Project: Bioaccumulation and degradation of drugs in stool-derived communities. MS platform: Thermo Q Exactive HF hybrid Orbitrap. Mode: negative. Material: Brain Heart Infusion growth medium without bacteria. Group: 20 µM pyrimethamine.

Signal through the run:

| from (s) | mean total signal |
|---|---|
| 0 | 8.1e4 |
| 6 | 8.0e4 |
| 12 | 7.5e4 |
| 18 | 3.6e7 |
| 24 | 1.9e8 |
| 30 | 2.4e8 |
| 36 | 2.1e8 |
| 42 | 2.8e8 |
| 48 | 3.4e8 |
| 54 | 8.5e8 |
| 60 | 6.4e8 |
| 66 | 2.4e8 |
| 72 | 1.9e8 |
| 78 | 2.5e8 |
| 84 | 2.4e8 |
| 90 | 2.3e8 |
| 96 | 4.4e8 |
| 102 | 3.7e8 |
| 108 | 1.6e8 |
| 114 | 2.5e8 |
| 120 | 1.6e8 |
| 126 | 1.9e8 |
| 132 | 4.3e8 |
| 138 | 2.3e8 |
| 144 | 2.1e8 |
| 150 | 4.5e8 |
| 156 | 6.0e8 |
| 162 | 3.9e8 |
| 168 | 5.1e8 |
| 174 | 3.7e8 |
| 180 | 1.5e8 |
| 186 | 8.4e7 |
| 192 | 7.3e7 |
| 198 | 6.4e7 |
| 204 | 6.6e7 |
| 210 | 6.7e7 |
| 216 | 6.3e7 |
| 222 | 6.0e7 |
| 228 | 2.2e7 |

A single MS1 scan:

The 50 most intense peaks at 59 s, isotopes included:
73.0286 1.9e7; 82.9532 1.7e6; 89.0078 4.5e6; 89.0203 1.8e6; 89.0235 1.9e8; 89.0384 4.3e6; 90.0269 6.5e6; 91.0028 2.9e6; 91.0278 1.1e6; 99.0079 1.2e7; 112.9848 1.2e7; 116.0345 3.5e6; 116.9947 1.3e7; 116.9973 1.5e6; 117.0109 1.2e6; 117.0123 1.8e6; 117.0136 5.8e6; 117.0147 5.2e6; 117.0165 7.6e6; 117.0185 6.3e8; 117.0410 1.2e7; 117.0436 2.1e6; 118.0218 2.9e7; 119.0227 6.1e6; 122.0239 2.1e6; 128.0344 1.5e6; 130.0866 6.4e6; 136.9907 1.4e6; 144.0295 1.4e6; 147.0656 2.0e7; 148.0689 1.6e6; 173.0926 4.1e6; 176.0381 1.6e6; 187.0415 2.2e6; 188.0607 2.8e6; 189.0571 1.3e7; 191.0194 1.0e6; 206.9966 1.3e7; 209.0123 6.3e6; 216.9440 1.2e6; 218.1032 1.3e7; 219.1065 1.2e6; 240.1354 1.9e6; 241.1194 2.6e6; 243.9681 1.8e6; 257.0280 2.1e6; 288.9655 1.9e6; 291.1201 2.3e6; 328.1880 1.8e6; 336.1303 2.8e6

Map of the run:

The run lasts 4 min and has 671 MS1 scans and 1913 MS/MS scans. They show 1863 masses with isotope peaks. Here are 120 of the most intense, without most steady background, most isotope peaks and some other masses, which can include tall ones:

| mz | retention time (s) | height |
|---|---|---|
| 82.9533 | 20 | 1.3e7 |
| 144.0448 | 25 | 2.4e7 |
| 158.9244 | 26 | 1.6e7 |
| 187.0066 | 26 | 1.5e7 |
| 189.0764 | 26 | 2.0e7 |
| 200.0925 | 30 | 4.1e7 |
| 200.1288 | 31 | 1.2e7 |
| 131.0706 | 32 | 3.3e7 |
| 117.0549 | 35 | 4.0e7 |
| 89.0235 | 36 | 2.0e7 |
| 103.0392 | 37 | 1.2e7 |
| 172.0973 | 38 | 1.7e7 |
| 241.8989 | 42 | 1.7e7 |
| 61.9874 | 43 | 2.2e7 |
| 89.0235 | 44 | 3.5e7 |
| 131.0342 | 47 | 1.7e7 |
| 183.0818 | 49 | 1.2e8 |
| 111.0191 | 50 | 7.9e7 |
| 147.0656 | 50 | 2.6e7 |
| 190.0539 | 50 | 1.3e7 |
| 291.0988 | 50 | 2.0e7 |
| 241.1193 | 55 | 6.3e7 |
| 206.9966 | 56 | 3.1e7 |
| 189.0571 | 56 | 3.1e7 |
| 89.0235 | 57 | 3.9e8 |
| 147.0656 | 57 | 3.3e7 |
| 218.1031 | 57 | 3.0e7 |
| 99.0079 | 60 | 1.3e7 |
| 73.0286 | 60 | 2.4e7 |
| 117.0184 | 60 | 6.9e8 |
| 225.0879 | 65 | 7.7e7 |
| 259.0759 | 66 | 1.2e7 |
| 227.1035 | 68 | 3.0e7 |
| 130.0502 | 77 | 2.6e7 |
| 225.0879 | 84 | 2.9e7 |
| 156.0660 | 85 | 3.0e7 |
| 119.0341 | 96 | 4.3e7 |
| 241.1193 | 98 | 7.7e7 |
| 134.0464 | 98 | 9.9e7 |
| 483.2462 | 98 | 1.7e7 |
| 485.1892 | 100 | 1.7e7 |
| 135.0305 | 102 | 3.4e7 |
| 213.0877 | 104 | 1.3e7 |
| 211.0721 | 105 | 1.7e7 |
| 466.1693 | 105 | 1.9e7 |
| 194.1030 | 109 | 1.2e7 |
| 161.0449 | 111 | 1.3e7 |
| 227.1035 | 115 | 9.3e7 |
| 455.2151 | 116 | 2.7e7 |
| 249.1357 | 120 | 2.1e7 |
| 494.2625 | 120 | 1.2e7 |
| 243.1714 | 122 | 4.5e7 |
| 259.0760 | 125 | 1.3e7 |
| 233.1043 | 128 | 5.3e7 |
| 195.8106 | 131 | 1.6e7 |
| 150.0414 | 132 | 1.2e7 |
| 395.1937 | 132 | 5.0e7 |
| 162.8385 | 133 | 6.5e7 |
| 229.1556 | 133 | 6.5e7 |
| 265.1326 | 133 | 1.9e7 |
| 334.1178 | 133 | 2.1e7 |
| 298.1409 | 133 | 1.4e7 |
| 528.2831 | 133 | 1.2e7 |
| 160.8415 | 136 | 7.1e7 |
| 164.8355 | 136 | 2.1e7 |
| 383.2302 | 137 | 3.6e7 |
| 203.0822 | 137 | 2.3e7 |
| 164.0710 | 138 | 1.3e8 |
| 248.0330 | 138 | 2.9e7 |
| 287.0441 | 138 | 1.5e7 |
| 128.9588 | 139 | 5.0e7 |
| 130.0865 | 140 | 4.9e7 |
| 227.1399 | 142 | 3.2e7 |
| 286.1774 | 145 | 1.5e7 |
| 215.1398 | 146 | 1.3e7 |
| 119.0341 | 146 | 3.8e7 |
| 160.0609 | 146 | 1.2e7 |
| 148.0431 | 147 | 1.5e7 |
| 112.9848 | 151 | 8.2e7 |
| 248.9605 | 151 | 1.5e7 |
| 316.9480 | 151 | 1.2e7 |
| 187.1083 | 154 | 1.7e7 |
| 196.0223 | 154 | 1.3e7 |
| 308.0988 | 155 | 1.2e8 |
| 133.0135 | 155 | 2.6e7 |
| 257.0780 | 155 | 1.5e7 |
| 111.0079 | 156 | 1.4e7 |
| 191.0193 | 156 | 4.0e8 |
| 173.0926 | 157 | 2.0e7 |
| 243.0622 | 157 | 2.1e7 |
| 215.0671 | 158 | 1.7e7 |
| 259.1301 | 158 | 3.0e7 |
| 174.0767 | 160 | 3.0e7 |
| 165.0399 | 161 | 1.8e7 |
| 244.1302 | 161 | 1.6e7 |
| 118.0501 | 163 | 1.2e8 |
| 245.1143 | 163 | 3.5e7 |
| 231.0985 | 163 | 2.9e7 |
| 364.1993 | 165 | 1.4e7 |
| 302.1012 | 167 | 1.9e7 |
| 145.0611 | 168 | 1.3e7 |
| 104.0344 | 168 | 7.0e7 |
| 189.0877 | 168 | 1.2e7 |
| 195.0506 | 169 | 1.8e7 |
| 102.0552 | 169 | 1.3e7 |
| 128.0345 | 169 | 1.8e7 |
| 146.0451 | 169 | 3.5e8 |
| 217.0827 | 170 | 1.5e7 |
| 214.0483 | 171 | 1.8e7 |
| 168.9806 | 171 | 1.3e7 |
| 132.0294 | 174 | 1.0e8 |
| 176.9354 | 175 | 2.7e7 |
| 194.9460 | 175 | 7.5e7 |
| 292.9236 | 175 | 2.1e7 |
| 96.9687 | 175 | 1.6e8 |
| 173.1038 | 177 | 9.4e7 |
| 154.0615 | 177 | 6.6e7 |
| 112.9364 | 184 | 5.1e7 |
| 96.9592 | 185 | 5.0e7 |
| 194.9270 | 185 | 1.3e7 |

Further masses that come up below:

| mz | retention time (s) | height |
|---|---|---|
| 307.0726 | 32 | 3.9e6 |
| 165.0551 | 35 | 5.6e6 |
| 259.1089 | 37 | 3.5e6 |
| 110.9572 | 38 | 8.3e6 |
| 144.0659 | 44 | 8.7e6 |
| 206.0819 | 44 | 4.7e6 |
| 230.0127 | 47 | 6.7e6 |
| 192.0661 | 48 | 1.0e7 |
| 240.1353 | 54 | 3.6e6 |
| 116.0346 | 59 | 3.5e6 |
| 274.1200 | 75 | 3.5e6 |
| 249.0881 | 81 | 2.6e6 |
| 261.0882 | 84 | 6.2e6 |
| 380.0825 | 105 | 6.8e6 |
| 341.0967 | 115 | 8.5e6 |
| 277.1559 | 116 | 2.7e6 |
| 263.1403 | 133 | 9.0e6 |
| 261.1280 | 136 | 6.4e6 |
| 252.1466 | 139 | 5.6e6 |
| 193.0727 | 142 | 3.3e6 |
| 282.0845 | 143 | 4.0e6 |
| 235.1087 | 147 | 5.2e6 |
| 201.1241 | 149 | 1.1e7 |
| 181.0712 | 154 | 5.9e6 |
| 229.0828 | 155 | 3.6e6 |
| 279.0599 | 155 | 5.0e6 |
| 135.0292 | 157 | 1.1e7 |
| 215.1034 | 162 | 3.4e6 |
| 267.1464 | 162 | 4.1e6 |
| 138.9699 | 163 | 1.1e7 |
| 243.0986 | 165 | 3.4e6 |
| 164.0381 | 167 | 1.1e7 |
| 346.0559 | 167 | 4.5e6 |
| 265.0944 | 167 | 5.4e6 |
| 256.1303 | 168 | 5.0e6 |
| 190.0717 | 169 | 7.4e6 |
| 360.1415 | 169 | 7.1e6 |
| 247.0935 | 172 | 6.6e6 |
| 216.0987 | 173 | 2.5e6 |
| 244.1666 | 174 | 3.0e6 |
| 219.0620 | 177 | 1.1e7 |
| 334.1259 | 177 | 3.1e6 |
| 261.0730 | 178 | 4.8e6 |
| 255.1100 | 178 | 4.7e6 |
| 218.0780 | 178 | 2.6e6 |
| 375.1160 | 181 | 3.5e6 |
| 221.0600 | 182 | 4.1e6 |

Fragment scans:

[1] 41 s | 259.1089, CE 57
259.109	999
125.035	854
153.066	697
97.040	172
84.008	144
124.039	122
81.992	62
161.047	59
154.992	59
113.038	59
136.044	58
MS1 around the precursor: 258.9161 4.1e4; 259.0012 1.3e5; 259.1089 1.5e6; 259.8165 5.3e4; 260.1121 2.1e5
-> [M-H]-, C14H16N2O3, c1cc(CC2N=C(O)C3CCCN3C2=O)ccc1O, cyclo(tyrosyl-prolyl) [level 2]. Class: Organic acids and derivatives / Carboxylic acids and derivatives.
Peak assignments: 84.008 C3H2NO2-; 97.040 C4H5N2O-; 124.039 C6H6NO2-; 125.035 C5H5N2O2-; 153.066 C7H9N2O2- (piece *C1N=C(O)C2CCCN2C1=O); 259.109 C14H15N2O3- (precursor)

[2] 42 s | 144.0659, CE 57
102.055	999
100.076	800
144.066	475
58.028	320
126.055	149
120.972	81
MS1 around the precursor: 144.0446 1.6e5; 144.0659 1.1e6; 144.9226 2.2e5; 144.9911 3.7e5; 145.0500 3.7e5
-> Likely 4-acetamidobutanoate, CC(=O)NCCCC(=O)O (C6H11NO3, [M-H]-). (p = 0.89).
Ranked candidates for C6H11NO3 [M-H]-: 4-acetamidobutanoate, CC(=O)NCCCC(=O)O: 0.89; not listed: 0.11
Peak assignments: 58.028 C2H4NO-; 100.076 C5H10NO-; 102.055 C4H8NO2-; 126.055 C6H8NO2-; 144.066 C6H10NO3- (precursor)

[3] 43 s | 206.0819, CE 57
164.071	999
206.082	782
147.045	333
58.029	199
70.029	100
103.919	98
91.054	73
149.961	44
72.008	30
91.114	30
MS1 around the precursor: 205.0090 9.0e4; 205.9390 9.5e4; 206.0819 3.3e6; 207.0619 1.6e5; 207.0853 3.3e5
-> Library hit: N-acetylphenylalanine; C11H13NO3; [M-H]-; CC(=O)NC(Cc1ccccc1)C(=O)O.
Peak assignments: 58.029 C2H4NO-; 70.029 C3H4NO-; 72.008 C2H2NO2-; 91.054 C7H7- (piece *Cc1ccccc1); 147.045 C9H7O2- (piece *C(Cc1ccccc1)C(=O)O); 164.071 C9H10NO2-; 206.082 C11H12NO3- (precursor)

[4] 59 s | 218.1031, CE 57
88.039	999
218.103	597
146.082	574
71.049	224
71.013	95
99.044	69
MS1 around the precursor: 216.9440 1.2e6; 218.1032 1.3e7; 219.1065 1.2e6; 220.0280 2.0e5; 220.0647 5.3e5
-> C9H17NO5, seen as [M-H]-. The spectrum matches pantothenic acid, CC(C)(CO)C(O)C(=O)NCCC(=O)O (MSI level 2). No standard was run, so an isomer is possible.
Peak assignments: 71.013 C3H3O2-; 71.049 C4H7O- (piece *C(C)(C)CO); 88.039 C3H6NO2-; 99.044 C5H7O2-; 146.082 C6H12NO3- (piece *NC(=O)C(O)C(C)(C)CO); 218.103 C9H16NO5- (precursor)

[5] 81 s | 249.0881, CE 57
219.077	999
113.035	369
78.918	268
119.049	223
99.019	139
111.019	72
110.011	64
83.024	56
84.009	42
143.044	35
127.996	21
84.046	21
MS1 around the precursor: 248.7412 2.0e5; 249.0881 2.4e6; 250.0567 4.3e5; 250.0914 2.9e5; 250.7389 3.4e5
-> [M-H]- of C12H14N2O4; probably Cyclo-(D-seryl-tyrosyl), O=C1NC(Cc2ccc(O)cc2)C(=O)NC1CO or a near isomer. (p = 0.75). Class: Carboxylic acids and derivatives.
Peak assignments: 83.024 C3H3N2O-; 84.009 C3H2NO2-; 99.019 C3H3N2O2-; 111.019 C4H3N2O2-; 113.035 C4H5N2O2-; 119.049 C8H7O-; 219.077 C11H11N2O3-

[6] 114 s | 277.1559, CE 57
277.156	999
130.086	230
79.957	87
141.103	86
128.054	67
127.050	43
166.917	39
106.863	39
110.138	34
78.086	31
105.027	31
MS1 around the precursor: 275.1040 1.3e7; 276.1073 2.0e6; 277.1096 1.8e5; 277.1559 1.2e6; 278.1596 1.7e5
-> [M-H]- of C15H22N2O3; a weak lead is H-Phe-Leu-OH, CC(C)CC(NC(=O)C(N)Cc1ccccc1)C(=O)O or something close to it. A better scan would help confirm this. (p = 0.55).
Ranked candidates for C15H22N2O3 [M-H]-: H-Phe-Leu-OH, CC(C)CC(NC(=O)C(N)Cc1ccccc1)C(=O)O: 0.13; Phenylalanylisoleucine, CCC(C)C(NC(=O)C(N)Cc1ccccc1)C(=O)O: 0.12; not listed: 0.75
Peak assignments: 127.050 C5H7N2O2-; 130.086 C6H12NO2-; 141.103 C7H13N2O-; 277.156 C15H21N2O3- (precursor)

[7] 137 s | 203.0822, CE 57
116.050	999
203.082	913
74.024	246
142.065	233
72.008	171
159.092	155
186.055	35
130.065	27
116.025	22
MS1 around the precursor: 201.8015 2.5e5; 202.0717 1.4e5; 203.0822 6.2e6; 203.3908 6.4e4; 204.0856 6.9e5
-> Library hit: Tryptophan; C11H12N2O2; [M-H]-; c1[nH]c2ccccc2c1CC(N)C(=O)O. Compound class: Indoles and derivatives.
Peak assignments: 72.008 C2H2NO2-; 74.024 C2H4NO2- glycinate; 116.050 C8H6N- (piece *c1c[nH]c2ccccc12); 130.065 C9H8N- (piece *Cc1c[nH]c2ccccc12); 142.065 C10H8N-; 159.092 C10H11N2-; 186.055 C11H8NO2-; 203.082 C11H11N2O2- (precursor)

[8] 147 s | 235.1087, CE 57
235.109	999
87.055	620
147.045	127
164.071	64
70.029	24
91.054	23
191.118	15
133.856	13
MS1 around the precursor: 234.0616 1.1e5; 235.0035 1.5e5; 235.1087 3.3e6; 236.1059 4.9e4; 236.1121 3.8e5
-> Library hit: Ala-phe; C12H16N2O3; [M-H]-; CC(N)C(=O)NC(Cc1ccccc1)C(=O)O. Regioisomers cannot be ruled out by MS2. Belongs to Organic acids and derivatives / Carboxylic acids and derivatives.
Peak assignments: 70.029 C3H4NO-; 87.055 C3H7N2O-; 91.054 C7H7- (piece *Cc1ccccc1); 147.045 C9H7O2- (piece *C(Cc1ccccc1)C(=O)O); 164.071 C9H10NO2- (piece *NC(Cc1ccccc1)C(=O)O); 191.118 C11H15N2O-; 235.109 C12H15N2O3- (precursor)

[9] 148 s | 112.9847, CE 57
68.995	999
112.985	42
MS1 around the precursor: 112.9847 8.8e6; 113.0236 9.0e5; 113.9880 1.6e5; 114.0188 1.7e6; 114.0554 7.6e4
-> Likely Trifluoroacetic acid, O=C(O)C(F)(F)F (C2HF3O2, [M-H]-). (p = 0.82).
Ranked candidates for C2HF3O2 [M-H]-: Trifluoroacetic acid, O=C(O)C(F)(F)F: 0.82; not listed: 0.18
Peak assignments: 68.995 CF3-; 112.985 C2F3O2- (precursor)

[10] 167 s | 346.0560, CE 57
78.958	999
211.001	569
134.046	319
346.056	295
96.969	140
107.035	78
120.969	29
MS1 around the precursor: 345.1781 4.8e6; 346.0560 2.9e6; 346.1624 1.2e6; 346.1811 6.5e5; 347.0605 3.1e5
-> [M-H]- of 3'-AMP (C10H14N5O7P); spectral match. Nc1ncnc2c1ncn2C1OC(CO)C(OP(=O)(O)O)C1O Stereochemistry is not determined.
Peak assignments: 78.958 O3P- metaphosphate; 96.969 H2O4P- dihydrogen phosphate; 120.969 C2H2O4P-; 346.056 C10H13N5O7P- (precursor)

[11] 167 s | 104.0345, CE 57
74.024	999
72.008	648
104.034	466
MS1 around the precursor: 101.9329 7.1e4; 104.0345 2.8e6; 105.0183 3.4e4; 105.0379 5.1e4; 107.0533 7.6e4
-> Likely SERINE, NC(CO)C(=O)O (C3H7NO3, [M-H]-). (p = 0.86). Class: Carboxylic acids and derivatives. A better scan would help confirm this.
Ranked candidates for C3H7NO3 [M-H]-: SERINE, NC(CO)C(=O)O: 0.86; not listed: 0.14
Peak assignments: 72.008 C2H2NO2-; 74.024 C2H4NO2- glycinate; 104.034 C3H6NO3- (precursor)

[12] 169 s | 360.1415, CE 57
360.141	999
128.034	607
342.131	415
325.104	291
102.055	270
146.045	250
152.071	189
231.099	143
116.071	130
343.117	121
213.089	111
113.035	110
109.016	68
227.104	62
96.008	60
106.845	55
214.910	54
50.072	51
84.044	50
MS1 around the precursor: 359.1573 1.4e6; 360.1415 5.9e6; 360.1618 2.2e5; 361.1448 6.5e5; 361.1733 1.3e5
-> [M-H]- of C14H23N3O8; a weak lead is Asp-Val-Glu, CC(C)C(NC(=O)C(N)CC(=O)O)C(=O)NC(CCC(=O)O)C(=O)O or something close to it. (p = 0.70). Class: Polypeptides.
Peak assignments: 84.044 C4H6NO-; 96.008 C4H2NO2-; 102.055 C4H8NO2-; 113.035 C4H5N2O2-; 116.071 C5H10NO2-; 128.034 C5H6NO3-; 146.045 C5H8NO4-; 152.071 C8H10NO2-; 325.104 C14H17N2O7-; 342.131 C14H20N3O7-; 360.141 C14H22N3O8- (precursor)

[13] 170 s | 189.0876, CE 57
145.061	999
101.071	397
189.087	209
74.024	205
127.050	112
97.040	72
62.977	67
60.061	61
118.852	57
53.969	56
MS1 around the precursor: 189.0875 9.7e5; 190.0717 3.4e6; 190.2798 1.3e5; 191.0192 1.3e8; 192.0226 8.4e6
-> [M-H]- of C7H14N2O4; a weak lead is alanyl-threonine, CC(N)C(=O)NC(C(=O)O)C(C)O or something close to it. (p = 0.67).
Peak assignments: 74.024 C2H4NO2-; 97.040 C4H5N2O-; 101.071 C4H9N2O-; 127.050 C5H7N2O2-; 145.061 C5H9N2O3-; 189.087 C7H13N2O4- (precursor)

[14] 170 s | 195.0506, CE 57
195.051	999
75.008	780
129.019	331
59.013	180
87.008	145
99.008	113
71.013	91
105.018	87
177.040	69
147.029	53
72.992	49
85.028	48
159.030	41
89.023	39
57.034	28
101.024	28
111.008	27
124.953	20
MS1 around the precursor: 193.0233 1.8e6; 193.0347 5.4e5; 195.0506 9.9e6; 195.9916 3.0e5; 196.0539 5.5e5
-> C6H12O7, [M-H]-: Gluconic acid or an isomer (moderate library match). O=C(O)C(O)C(O)C(O)C(O)CO.
Peak assignments: 57.034 C3H5O-; 59.013 C2H3O2-; 71.013 C3H3O2-; 72.992 C2HO3-; 75.008 C2H3O3-; 85.028 C4H5O2-; 87.008 C3H3O3-; 89.023 C3H5O3-; 99.008 C4H3O3-; 129.019 C5H5O4-; 159.030 C6H7O5-; 177.040 C6H9O6-; 195.051 C6H11O7- (precursor)

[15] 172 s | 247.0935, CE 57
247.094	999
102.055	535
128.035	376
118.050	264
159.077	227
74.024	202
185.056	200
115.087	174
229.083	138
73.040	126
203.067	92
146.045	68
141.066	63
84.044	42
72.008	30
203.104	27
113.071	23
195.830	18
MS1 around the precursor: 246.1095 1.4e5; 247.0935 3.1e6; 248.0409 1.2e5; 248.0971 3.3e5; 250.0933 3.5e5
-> [M-H]- of C9H16N2O6; a weak lead is Thr-Glu, CC(O)C(N)C(=O)NC(CCC(=O)O)C(=O)O or something close to it. (p = 0.66). Class: Carboxylic acids and derivatives.
Peak assignments: 72.008 C2H2NO2-; 73.040 C2H5N2O-; 74.024 C2H4NO2-; 84.044 C4H6NO-; 102.055 C4H8NO2-; 113.071 C5H9N2O-; 115.087 C5H11N2O-; 118.050 C4H8NO3-; 128.035 C5H6NO3-; 141.066 C6H9N2O2-; 146.045 C5H8NO4-; 159.077 C6H11N2O3-; 185.056 C7H9N2O4-; 203.067 C7H11N2O5-; 203.104 C8H15N2O4-; 229.083 C9H13N2O5-; 247.094 C9H15N2O6- (precursor)

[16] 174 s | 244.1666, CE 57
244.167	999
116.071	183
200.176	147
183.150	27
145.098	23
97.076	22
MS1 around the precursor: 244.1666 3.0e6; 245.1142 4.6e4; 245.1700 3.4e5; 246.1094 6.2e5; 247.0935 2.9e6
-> [M-H]- of C11H23N3O3; a weak lead is Lysylvaline, CC(C)C(NC(=O)C(N)CCCCN)C(=O)O or something close to it. (p = 0.67). Class: Carboxylic acids and derivatives.
Peak assignments: 97.076 C5H9N2-; 116.071 C5H10NO2-; 145.098 C6H13N2O2-; 183.150 C10H19N2O-; 200.176 C10H22N3O-; 244.167 C11H22N3O3- (precursor)

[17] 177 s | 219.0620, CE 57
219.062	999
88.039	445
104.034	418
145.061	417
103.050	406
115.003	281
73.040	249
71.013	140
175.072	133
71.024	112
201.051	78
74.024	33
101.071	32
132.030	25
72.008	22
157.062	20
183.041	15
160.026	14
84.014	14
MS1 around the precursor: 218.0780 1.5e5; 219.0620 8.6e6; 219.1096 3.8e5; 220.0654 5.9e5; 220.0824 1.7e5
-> [M-H]- of C7H12N2O6; a weak lead is H-ser-asp-oh, NC(CO)C(=O)NC(CC(=O)O)C(=O)O or something close to it. (p = 0.63). Class: Carboxylic acids and derivatives.
Peak assignments: 71.013 C3H3O2-; 71.024 C2H3N2O-; 72.008 C2H2NO2-; 73.040 C2H5N2O-; 74.024 C2H4NO2-; 88.039 C3H6NO2-; 101.071 C4H9N2O-; 103.050 C3H7N2O2-; 104.034 C3H6NO3-; 115.003 C4H3O4-; 132.030 C4H6NO4-; 145.061 C5H9N2O3-; 157.062 C6H9N2O3-; 175.072 C6H11N2O4-; 201.051 C7H9N2O5-; 219.062 C7H11N2O6- (precursor)

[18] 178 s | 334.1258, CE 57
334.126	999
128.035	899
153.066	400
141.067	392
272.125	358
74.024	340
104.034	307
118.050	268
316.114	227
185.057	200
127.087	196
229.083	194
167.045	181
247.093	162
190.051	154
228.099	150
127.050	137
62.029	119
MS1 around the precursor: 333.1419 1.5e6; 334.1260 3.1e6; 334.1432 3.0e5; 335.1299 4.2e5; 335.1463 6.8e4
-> [M-H]- of C12H21N3O8; a weak lead is Thr-Glu-Ser, CC(O)C(N)C(=O)NC(CCC(=O)O)C(=O)NC(CO)C(=O)O or something close to it. (p = 0.58). Class: Polypeptides.
Peak assignments: 74.024 C2H4NO2-; 104.034 C3H6NO3-; 118.050 C4H8NO3-; 127.050 C5H7N2O2-; 127.087 C6H11N2O-; 128.035 C5H6NO3-; 141.067 C6H9N2O2-; 153.066 C7H9N2O2-; 167.045 C7H7N2O3-; 185.057 C7H9N2O4-; 190.051 C10H8NO3-; 229.083 C9H13N2O5-; 247.093 C9H15N2O6-; 272.125 C11H18N3O5-; 316.114 C12H18N3O7-; 334.126 C12H20N3O8- (precursor)

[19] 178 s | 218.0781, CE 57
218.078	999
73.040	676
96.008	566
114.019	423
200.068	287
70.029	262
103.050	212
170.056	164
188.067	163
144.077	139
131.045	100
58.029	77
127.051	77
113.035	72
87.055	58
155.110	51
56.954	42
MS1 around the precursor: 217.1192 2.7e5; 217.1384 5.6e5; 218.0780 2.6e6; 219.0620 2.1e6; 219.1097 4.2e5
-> [M-H]- of C7H13N3O5; a weak lead is Ser-Asn, NC(=O)CC(NC(=O)C(N)CO)C(=O)O or something close to it. (p = 0.70). Class: Carboxylic acids and derivatives.
Peak assignments: 58.029 C2H4NO-; 70.029 C3H4NO-; 73.040 C2H5N2O-; 87.055 C3H7N2O-; 96.008 C4H2NO2-; 103.050 C3H7N2O2-; 113.035 C4H5N2O2-; 114.019 C4H4NO3-; 127.051 C5H7N2O2-; 131.045 C4H7N2O3-; 144.077 C5H10N3O2-; 170.056 C6H8N3O3-; 188.067 C6H10N3O4-; 200.068 C7H10N3O4-; 218.078 C7H12N3O5- (precursor)

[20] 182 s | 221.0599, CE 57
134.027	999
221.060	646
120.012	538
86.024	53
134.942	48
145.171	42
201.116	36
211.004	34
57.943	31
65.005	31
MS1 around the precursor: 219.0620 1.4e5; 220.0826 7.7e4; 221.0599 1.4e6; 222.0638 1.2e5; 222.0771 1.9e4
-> Cystathionine, NC(CCSCC(N)C(=O)O)C(=O)O; C7H14N2O4S, [M-H]-. No standard was run. (p = 0.95). Class: Carboxylic acids and derivatives.
Ranked candidates for C7H14N2O4S [M-H]-: Cystathionine, NC(CCSCC(N)C(=O)O)C(=O)O: 0.95; not listed: 0.05
Peak assignments: 86.024 C3H4NO2-; 120.012 C3H6NO2S-; 134.027 C4H8NO2S-; 221.060 C7H13N2O4S- (precursor)

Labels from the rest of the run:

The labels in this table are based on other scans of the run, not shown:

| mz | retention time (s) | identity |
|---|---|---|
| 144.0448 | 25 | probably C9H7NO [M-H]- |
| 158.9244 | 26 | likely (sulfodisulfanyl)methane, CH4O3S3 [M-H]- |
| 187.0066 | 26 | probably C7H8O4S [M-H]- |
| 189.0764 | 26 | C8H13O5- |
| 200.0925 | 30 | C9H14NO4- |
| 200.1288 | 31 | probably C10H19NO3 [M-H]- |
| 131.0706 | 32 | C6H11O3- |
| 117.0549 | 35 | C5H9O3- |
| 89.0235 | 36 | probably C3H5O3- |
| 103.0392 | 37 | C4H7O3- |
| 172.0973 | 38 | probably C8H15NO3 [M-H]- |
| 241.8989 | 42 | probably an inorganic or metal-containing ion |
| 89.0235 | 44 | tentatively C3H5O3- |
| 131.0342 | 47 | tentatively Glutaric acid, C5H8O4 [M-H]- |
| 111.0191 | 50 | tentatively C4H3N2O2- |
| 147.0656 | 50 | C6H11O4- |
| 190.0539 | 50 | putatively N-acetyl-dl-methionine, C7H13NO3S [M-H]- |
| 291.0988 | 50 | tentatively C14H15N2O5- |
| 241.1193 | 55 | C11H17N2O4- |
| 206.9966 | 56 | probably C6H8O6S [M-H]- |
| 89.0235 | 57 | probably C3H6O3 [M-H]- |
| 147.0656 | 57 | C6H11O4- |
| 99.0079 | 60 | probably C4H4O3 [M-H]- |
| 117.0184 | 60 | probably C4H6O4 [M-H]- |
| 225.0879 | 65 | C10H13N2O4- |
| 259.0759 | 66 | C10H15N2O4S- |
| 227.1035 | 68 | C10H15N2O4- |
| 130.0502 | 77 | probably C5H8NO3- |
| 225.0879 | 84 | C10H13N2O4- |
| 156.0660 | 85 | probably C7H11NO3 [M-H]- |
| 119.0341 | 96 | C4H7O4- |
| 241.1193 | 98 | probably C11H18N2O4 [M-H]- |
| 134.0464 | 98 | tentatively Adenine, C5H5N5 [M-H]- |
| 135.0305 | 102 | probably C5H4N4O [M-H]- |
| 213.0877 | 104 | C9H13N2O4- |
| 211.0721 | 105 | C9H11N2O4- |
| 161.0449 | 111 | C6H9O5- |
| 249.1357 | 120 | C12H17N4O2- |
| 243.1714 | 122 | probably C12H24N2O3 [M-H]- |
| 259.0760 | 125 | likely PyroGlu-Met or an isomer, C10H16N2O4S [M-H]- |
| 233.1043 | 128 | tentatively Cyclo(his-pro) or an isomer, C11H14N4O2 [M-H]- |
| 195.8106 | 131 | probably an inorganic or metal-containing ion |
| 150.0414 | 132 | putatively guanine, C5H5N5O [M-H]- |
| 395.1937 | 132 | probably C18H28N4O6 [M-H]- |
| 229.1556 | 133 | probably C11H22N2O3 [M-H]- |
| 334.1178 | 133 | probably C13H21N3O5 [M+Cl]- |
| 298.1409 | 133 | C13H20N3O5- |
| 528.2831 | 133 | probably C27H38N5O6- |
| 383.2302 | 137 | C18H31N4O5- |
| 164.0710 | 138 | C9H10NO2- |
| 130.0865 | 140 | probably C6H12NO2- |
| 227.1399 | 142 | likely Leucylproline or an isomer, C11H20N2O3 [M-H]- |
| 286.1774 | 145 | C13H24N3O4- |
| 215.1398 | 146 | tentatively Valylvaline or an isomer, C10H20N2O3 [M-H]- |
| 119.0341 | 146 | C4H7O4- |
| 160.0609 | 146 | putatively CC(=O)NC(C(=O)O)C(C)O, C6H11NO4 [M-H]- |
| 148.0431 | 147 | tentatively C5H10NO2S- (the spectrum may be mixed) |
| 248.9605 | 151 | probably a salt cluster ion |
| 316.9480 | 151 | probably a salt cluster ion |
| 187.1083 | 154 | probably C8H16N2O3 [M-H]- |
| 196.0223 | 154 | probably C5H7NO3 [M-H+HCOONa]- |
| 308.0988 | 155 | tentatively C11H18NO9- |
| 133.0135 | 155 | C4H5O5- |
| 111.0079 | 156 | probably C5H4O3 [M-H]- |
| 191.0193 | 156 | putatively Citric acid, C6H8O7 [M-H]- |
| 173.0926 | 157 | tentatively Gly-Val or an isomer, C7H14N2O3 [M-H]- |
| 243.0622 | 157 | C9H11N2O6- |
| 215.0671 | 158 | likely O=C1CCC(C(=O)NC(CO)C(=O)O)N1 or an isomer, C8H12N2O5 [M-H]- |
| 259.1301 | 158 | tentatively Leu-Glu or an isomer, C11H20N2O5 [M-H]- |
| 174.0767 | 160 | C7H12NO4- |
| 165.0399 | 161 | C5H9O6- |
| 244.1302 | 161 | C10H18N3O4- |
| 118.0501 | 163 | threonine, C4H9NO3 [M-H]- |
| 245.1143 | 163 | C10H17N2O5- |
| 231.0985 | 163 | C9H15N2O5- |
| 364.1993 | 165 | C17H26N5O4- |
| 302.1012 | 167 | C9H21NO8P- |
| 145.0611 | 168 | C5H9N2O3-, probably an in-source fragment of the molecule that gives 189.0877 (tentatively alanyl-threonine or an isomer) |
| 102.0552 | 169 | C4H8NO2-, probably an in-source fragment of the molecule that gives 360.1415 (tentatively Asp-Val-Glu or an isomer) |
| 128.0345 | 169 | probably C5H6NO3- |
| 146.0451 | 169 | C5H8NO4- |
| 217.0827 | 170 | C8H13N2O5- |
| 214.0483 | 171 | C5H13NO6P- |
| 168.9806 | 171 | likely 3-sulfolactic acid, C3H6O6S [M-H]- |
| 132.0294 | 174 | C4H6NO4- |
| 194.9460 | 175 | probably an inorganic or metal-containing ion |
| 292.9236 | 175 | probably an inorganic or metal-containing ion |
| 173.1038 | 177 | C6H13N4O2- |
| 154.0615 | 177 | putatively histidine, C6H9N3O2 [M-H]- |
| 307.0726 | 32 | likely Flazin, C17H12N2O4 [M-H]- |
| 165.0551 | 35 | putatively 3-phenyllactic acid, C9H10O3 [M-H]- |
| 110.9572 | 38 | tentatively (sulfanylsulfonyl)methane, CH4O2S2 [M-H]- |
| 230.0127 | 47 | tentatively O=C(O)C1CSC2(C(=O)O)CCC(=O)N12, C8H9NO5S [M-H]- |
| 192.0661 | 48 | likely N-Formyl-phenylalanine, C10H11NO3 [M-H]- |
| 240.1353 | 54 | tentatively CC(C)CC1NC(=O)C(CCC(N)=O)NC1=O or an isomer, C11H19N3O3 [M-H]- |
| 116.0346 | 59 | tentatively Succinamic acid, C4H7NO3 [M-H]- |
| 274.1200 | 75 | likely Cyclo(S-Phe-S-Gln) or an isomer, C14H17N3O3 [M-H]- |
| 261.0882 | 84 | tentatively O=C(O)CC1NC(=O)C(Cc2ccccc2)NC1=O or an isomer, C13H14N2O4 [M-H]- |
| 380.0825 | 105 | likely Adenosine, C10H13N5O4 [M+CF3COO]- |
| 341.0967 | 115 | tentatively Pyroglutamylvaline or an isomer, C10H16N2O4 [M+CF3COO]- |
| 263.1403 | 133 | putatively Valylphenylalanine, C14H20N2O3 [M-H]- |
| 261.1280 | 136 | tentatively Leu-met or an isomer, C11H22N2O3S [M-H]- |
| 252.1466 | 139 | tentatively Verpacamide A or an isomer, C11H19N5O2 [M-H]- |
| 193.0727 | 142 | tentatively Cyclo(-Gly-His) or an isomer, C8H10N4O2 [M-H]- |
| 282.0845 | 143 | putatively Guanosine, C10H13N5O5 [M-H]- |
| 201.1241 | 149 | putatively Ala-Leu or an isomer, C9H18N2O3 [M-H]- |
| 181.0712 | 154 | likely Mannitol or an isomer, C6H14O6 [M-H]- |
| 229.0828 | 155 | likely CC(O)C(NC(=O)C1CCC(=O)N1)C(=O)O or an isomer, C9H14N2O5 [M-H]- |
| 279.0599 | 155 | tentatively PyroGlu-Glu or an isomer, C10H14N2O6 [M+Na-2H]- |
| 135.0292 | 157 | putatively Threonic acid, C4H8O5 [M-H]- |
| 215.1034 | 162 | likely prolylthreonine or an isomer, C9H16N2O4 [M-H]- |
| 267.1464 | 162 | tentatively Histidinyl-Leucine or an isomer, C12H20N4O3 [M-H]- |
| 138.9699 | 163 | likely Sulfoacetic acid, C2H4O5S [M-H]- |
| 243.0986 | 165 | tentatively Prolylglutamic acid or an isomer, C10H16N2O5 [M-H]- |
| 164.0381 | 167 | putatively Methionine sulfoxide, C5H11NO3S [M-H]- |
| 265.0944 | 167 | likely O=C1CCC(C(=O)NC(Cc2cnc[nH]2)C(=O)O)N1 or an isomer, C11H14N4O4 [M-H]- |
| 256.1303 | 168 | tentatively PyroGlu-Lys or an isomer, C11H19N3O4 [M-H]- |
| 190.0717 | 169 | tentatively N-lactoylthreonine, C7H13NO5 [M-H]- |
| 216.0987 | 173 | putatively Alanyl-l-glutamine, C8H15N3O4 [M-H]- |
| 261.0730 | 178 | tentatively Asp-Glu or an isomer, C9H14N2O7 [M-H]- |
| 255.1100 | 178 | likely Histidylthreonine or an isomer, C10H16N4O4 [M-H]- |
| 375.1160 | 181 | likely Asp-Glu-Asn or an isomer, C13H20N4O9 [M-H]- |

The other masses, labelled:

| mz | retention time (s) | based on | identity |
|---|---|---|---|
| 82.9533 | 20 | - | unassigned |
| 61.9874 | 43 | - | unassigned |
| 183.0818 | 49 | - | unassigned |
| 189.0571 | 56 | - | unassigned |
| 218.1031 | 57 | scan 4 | putatively pantothenic acid, C9H17NO5 [M-H]- |
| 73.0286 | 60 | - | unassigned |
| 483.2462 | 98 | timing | probably [2M-H]- of the molecule that gives 241.1193 (C11H18N2O4) |
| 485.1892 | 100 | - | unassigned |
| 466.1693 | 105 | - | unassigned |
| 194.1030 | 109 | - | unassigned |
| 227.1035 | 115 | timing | probably [M-H]- of the molecule that gives 341.0967 (tentatively Pyroglutamylvaline or an isomer) |
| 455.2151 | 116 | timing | probably [2M-H]- of the molecule that gives 341.0967 (tentatively Pyroglutamylvaline or an isomer) |
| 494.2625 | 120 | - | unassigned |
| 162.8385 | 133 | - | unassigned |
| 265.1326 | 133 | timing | probably [M+Cl]- of the molecule that gives 229.1556 (C11H22N2O3) |
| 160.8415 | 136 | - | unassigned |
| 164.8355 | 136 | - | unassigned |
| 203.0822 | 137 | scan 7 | putatively Tryptophan, C11H12N2O2 [M-H]- |
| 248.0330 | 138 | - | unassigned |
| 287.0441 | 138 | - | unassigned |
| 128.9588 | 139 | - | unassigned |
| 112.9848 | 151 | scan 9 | likely Trifluoroacetic acid, C2HF3O2 [M-H]-, usually a lab contaminant |
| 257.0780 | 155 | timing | probably [M-H]- of the molecule that gives 279.0599 (tentatively PyroGlu-Glu or an isomer) |
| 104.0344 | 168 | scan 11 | likely SERINE, C3H7NO3 [M-H]- |
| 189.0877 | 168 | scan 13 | tentatively alanyl-threonine or an isomer, C7H14N2O4 [M-H]- |
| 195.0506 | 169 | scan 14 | tentatively Gluconic acid or an isomer, C6H12O7 [M-H]- |
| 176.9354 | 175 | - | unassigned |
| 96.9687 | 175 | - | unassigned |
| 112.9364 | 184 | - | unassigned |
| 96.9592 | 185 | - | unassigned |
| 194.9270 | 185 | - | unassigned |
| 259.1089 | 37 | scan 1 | putatively cyclo(tyrosyl-prolyl), C14H16N2O3 [M-H]- |
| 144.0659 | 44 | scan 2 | likely 4-acetamidobutanoate, C6H11NO3 [M-H]- |
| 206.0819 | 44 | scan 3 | putatively N-acetylphenylalanine, C11H13NO3 [M-H]- |
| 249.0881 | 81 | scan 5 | likely Cyclo-(D-seryl-tyrosyl) or an isomer, C12H14N2O4 [M-H]- |
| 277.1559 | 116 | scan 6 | tentatively H-Phe-Leu-OH or an isomer, C15H22N2O3 [M-H]- |
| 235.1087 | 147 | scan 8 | putatively Ala-phe, C12H16N2O3 [M-H]- |
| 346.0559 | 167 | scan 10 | putatively 3'-AMP, C10H14N5O7P [M-H]- |
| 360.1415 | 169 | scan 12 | tentatively Asp-Val-Glu or an isomer, C14H23N3O8 [M-H]- |
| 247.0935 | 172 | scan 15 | tentatively Thr-Glu or an isomer, C9H16N2O6 [M-H]- |
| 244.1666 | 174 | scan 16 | tentatively Lysylvaline or an isomer, C11H23N3O3 [M-H]- |
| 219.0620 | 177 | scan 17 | tentatively H-ser-asp-oh or an isomer, C7H12N2O6 [M-H]- |
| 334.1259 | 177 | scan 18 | tentatively Thr-Glu-Ser or an isomer, C12H21N3O8 [M-H]- |
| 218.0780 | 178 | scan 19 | tentatively Ser-Asn or an isomer, C7H13N3O5 [M-H]- |
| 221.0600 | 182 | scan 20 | Cystathionine, C7H14N2O4S [M-H]- |

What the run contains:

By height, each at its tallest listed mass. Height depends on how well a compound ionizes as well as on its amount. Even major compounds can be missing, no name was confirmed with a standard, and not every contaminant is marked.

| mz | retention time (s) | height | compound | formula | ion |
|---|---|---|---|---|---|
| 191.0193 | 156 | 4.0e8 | putatively Citric acid | C6H8O7 | [M-H]- |
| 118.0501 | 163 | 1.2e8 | threonine | C4H9NO3 | [M-H]- |
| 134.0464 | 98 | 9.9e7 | tentatively Adenine | C5H5N5 | [M-H]- |
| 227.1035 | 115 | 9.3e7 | tentatively Pyroglutamylvaline or an isomer | C10H16N2O4 | probably [M-H]- |
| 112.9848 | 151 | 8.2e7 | likely Trifluoroacetic acid, usually a lab contaminant | C2HF3O2 | [M-H]- |
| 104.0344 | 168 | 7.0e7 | likely SERINE | C3H7NO3 | [M-H]- |
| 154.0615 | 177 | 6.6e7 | putatively histidine | C6H9N3O2 | [M-H]- |
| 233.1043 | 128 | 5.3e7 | tentatively Cyclo(his-pro) or an isomer | C11H14N4O2 | [M-H]- |
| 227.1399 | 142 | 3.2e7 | likely Leucylproline or an isomer | C11H20N2O3 | [M-H]- |
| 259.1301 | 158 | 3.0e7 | tentatively Leu-Glu or an isomer | C11H20N2O5 | [M-H]- |
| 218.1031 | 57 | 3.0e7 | putatively pantothenic acid | C9H17NO5 | [M-H]- |
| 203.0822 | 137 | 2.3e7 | putatively Tryptophan | C11H12N2O2 | [M-H]- |
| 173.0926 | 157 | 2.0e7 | tentatively Gly-Val or an isomer | C7H14N2O3 | [M-H]- |
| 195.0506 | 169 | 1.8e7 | tentatively Gluconic acid or an isomer | C6H12O7 | [M-H]- |
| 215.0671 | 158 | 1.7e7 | likely O=C1CCC(C(=O)NC(CO)C(=O)O)N1 or an isomer | C8H12N2O5 | [M-H]- |
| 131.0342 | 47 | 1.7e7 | tentatively Glutaric acid | C5H8O4 | [M-H]- |
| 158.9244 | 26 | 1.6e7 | likely (sulfodisulfanyl)methane | CH4O3S3 | [M-H]- |
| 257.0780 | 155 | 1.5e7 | tentatively PyroGlu-Glu or an isomer | C10H14N2O6 | probably [M-H]- |
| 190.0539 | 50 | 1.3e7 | putatively N-acetyl-dl-methionine | C7H13NO3S | [M-H]- |
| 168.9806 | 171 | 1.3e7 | likely 3-sulfolactic acid | C3H6O6S | [M-H]- |
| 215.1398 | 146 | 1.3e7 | tentatively Valylvaline or an isomer | C10H20N2O3 | [M-H]- |
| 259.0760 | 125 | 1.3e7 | likely PyroGlu-Met or an isomer | C10H16N2O4S | [M-H]- |
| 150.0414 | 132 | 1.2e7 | putatively guanine | C5H5N5O | [M-H]- |
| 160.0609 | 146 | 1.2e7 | putatively CC(=O)NC(C(=O)O)C(C)O | C6H11NO4 | [M-H]- |
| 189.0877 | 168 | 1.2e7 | tentatively alanyl-threonine or an isomer | C7H14N2O4 | [M-H]- |
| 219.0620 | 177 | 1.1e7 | tentatively H-ser-asp-oh or an isomer | C7H12N2O6 | [M-H]- |
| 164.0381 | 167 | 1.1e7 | putatively Methionine sulfoxide | C5H11NO3S | [M-H]- |
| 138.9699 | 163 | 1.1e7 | likely Sulfoacetic acid | C2H4O5S | [M-H]- |
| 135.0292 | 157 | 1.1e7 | putatively Threonic acid | C4H8O5 | [M-H]- |
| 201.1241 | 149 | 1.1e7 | putatively Ala-Leu or an isomer | C9H18N2O3 | [M-H]- |
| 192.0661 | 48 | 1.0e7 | likely N-Formyl-phenylalanine | C10H11NO3 | [M-H]- |
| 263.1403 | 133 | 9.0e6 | putatively Valylphenylalanine | C14H20N2O3 | [M-H]- |
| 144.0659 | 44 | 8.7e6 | likely 4-acetamidobutanoate | C6H11NO3 | [M-H]- |
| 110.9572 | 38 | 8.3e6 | tentatively (sulfanylsulfonyl)methane | CH4O2S2 | [M-H]- |
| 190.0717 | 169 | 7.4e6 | tentatively N-lactoylthreonine | C7H13NO5 | [M-H]- |
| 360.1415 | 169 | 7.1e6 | tentatively Asp-Val-Glu or an isomer | C14H23N3O8 | [M-H]- |
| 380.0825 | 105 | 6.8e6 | likely Adenosine | C10H13N5O4 | [M+CF3COO]- |
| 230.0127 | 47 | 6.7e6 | tentatively O=C(O)C1CSC2(C(=O)O)CCC(=O)N12 | C8H9NO5S | [M-H]- |
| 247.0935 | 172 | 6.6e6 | tentatively Thr-Glu or an isomer | C9H16N2O6 | [M-H]- |
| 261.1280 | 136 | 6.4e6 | tentatively Leu-met or an isomer | C11H22N2O3S | [M-H]- |
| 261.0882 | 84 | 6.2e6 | tentatively O=C(O)CC1NC(=O)C(Cc2ccccc2)NC1=O or an isomer | C13H14N2O4 | [M-H]- |
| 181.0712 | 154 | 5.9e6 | likely Mannitol or an isomer | C6H14O6 | [M-H]- |
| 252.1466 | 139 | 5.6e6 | tentatively Verpacamide A or an isomer | C11H19N5O2 | [M-H]- |
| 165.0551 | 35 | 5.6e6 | putatively 3-phenyllactic acid | C9H10O3 | [M-H]- |
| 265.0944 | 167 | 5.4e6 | likely O=C1CCC(C(=O)NC(Cc2cnc[nH]2)C(=O)O)N1 or an isomer | C11H14N4O4 | [M-H]- |
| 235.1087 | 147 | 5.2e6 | putatively Ala-phe | C12H16N2O3 | [M-H]- |
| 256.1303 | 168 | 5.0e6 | tentatively PyroGlu-Lys or an isomer | C11H19N3O4 | [M-H]- |
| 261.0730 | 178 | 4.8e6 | tentatively Asp-Glu or an isomer | C9H14N2O7 | [M-H]- |
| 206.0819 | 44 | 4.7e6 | putatively N-acetylphenylalanine | C11H13NO3 | [M-H]- |
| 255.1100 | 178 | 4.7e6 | likely Histidylthreonine or an isomer | C10H16N4O4 | [M-H]- |
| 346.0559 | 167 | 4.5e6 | putatively 3'-AMP | C10H14N5O7P | [M-H]- |
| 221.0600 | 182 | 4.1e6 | Cystathionine | C7H14N2O4S | [M-H]- |
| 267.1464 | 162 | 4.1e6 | tentatively Histidinyl-Leucine or an isomer | C12H20N4O3 | [M-H]- |
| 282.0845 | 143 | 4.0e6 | putatively Guanosine | C10H13N5O5 | [M-H]- |
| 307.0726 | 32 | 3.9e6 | likely Flazin | C17H12N2O4 | [M-H]- |
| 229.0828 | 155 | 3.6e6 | likely CC(O)C(NC(=O)C1CCC(=O)N1)C(=O)O or an isomer | C9H14N2O5 | [M-H]- |
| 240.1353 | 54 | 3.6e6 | tentatively CC(C)CC1NC(=O)C(CCC(N)=O)NC1=O or an isomer | C11H19N3O3 | [M-H]- |
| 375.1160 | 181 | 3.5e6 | likely Asp-Glu-Asn or an isomer | C13H20N4O9 | [M-H]- |
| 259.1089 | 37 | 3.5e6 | putatively cyclo(tyrosyl-prolyl) | C14H16N2O3 | [M-H]- |
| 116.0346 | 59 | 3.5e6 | tentatively Succinamic acid | C4H7NO3 | [M-H]- |
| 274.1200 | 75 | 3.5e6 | likely Cyclo(S-Phe-S-Gln) or an isomer | C14H17N3O3 | [M-H]- |
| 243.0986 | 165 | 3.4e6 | tentatively Prolylglutamic acid or an isomer | C10H16N2O5 | [M-H]- |
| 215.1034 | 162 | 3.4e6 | likely prolylthreonine or an isomer | C9H16N2O4 | [M-H]- |
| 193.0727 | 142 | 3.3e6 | tentatively Cyclo(-Gly-His) or an isomer | C8H10N4O2 | [M-H]- |
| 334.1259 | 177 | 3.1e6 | tentatively Thr-Glu-Ser or an isomer | C12H21N3O8 | [M-H]- |
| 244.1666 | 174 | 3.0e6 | tentatively Lysylvaline or an isomer | C11H23N3O3 | [M-H]- |
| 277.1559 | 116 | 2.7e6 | tentatively H-Phe-Leu-OH or an isomer | C15H22N2O3 | [M-H]- |
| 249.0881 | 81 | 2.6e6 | likely Cyclo-(D-seryl-tyrosyl) or an isomer | C12H14N2O4 | [M-H]- |
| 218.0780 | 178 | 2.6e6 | tentatively Ser-Asn or an isomer | C7H13N3O5 | [M-H]- |
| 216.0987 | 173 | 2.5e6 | putatively Alanyl-l-glutamine | C8H15N3O4 | [M-H]- |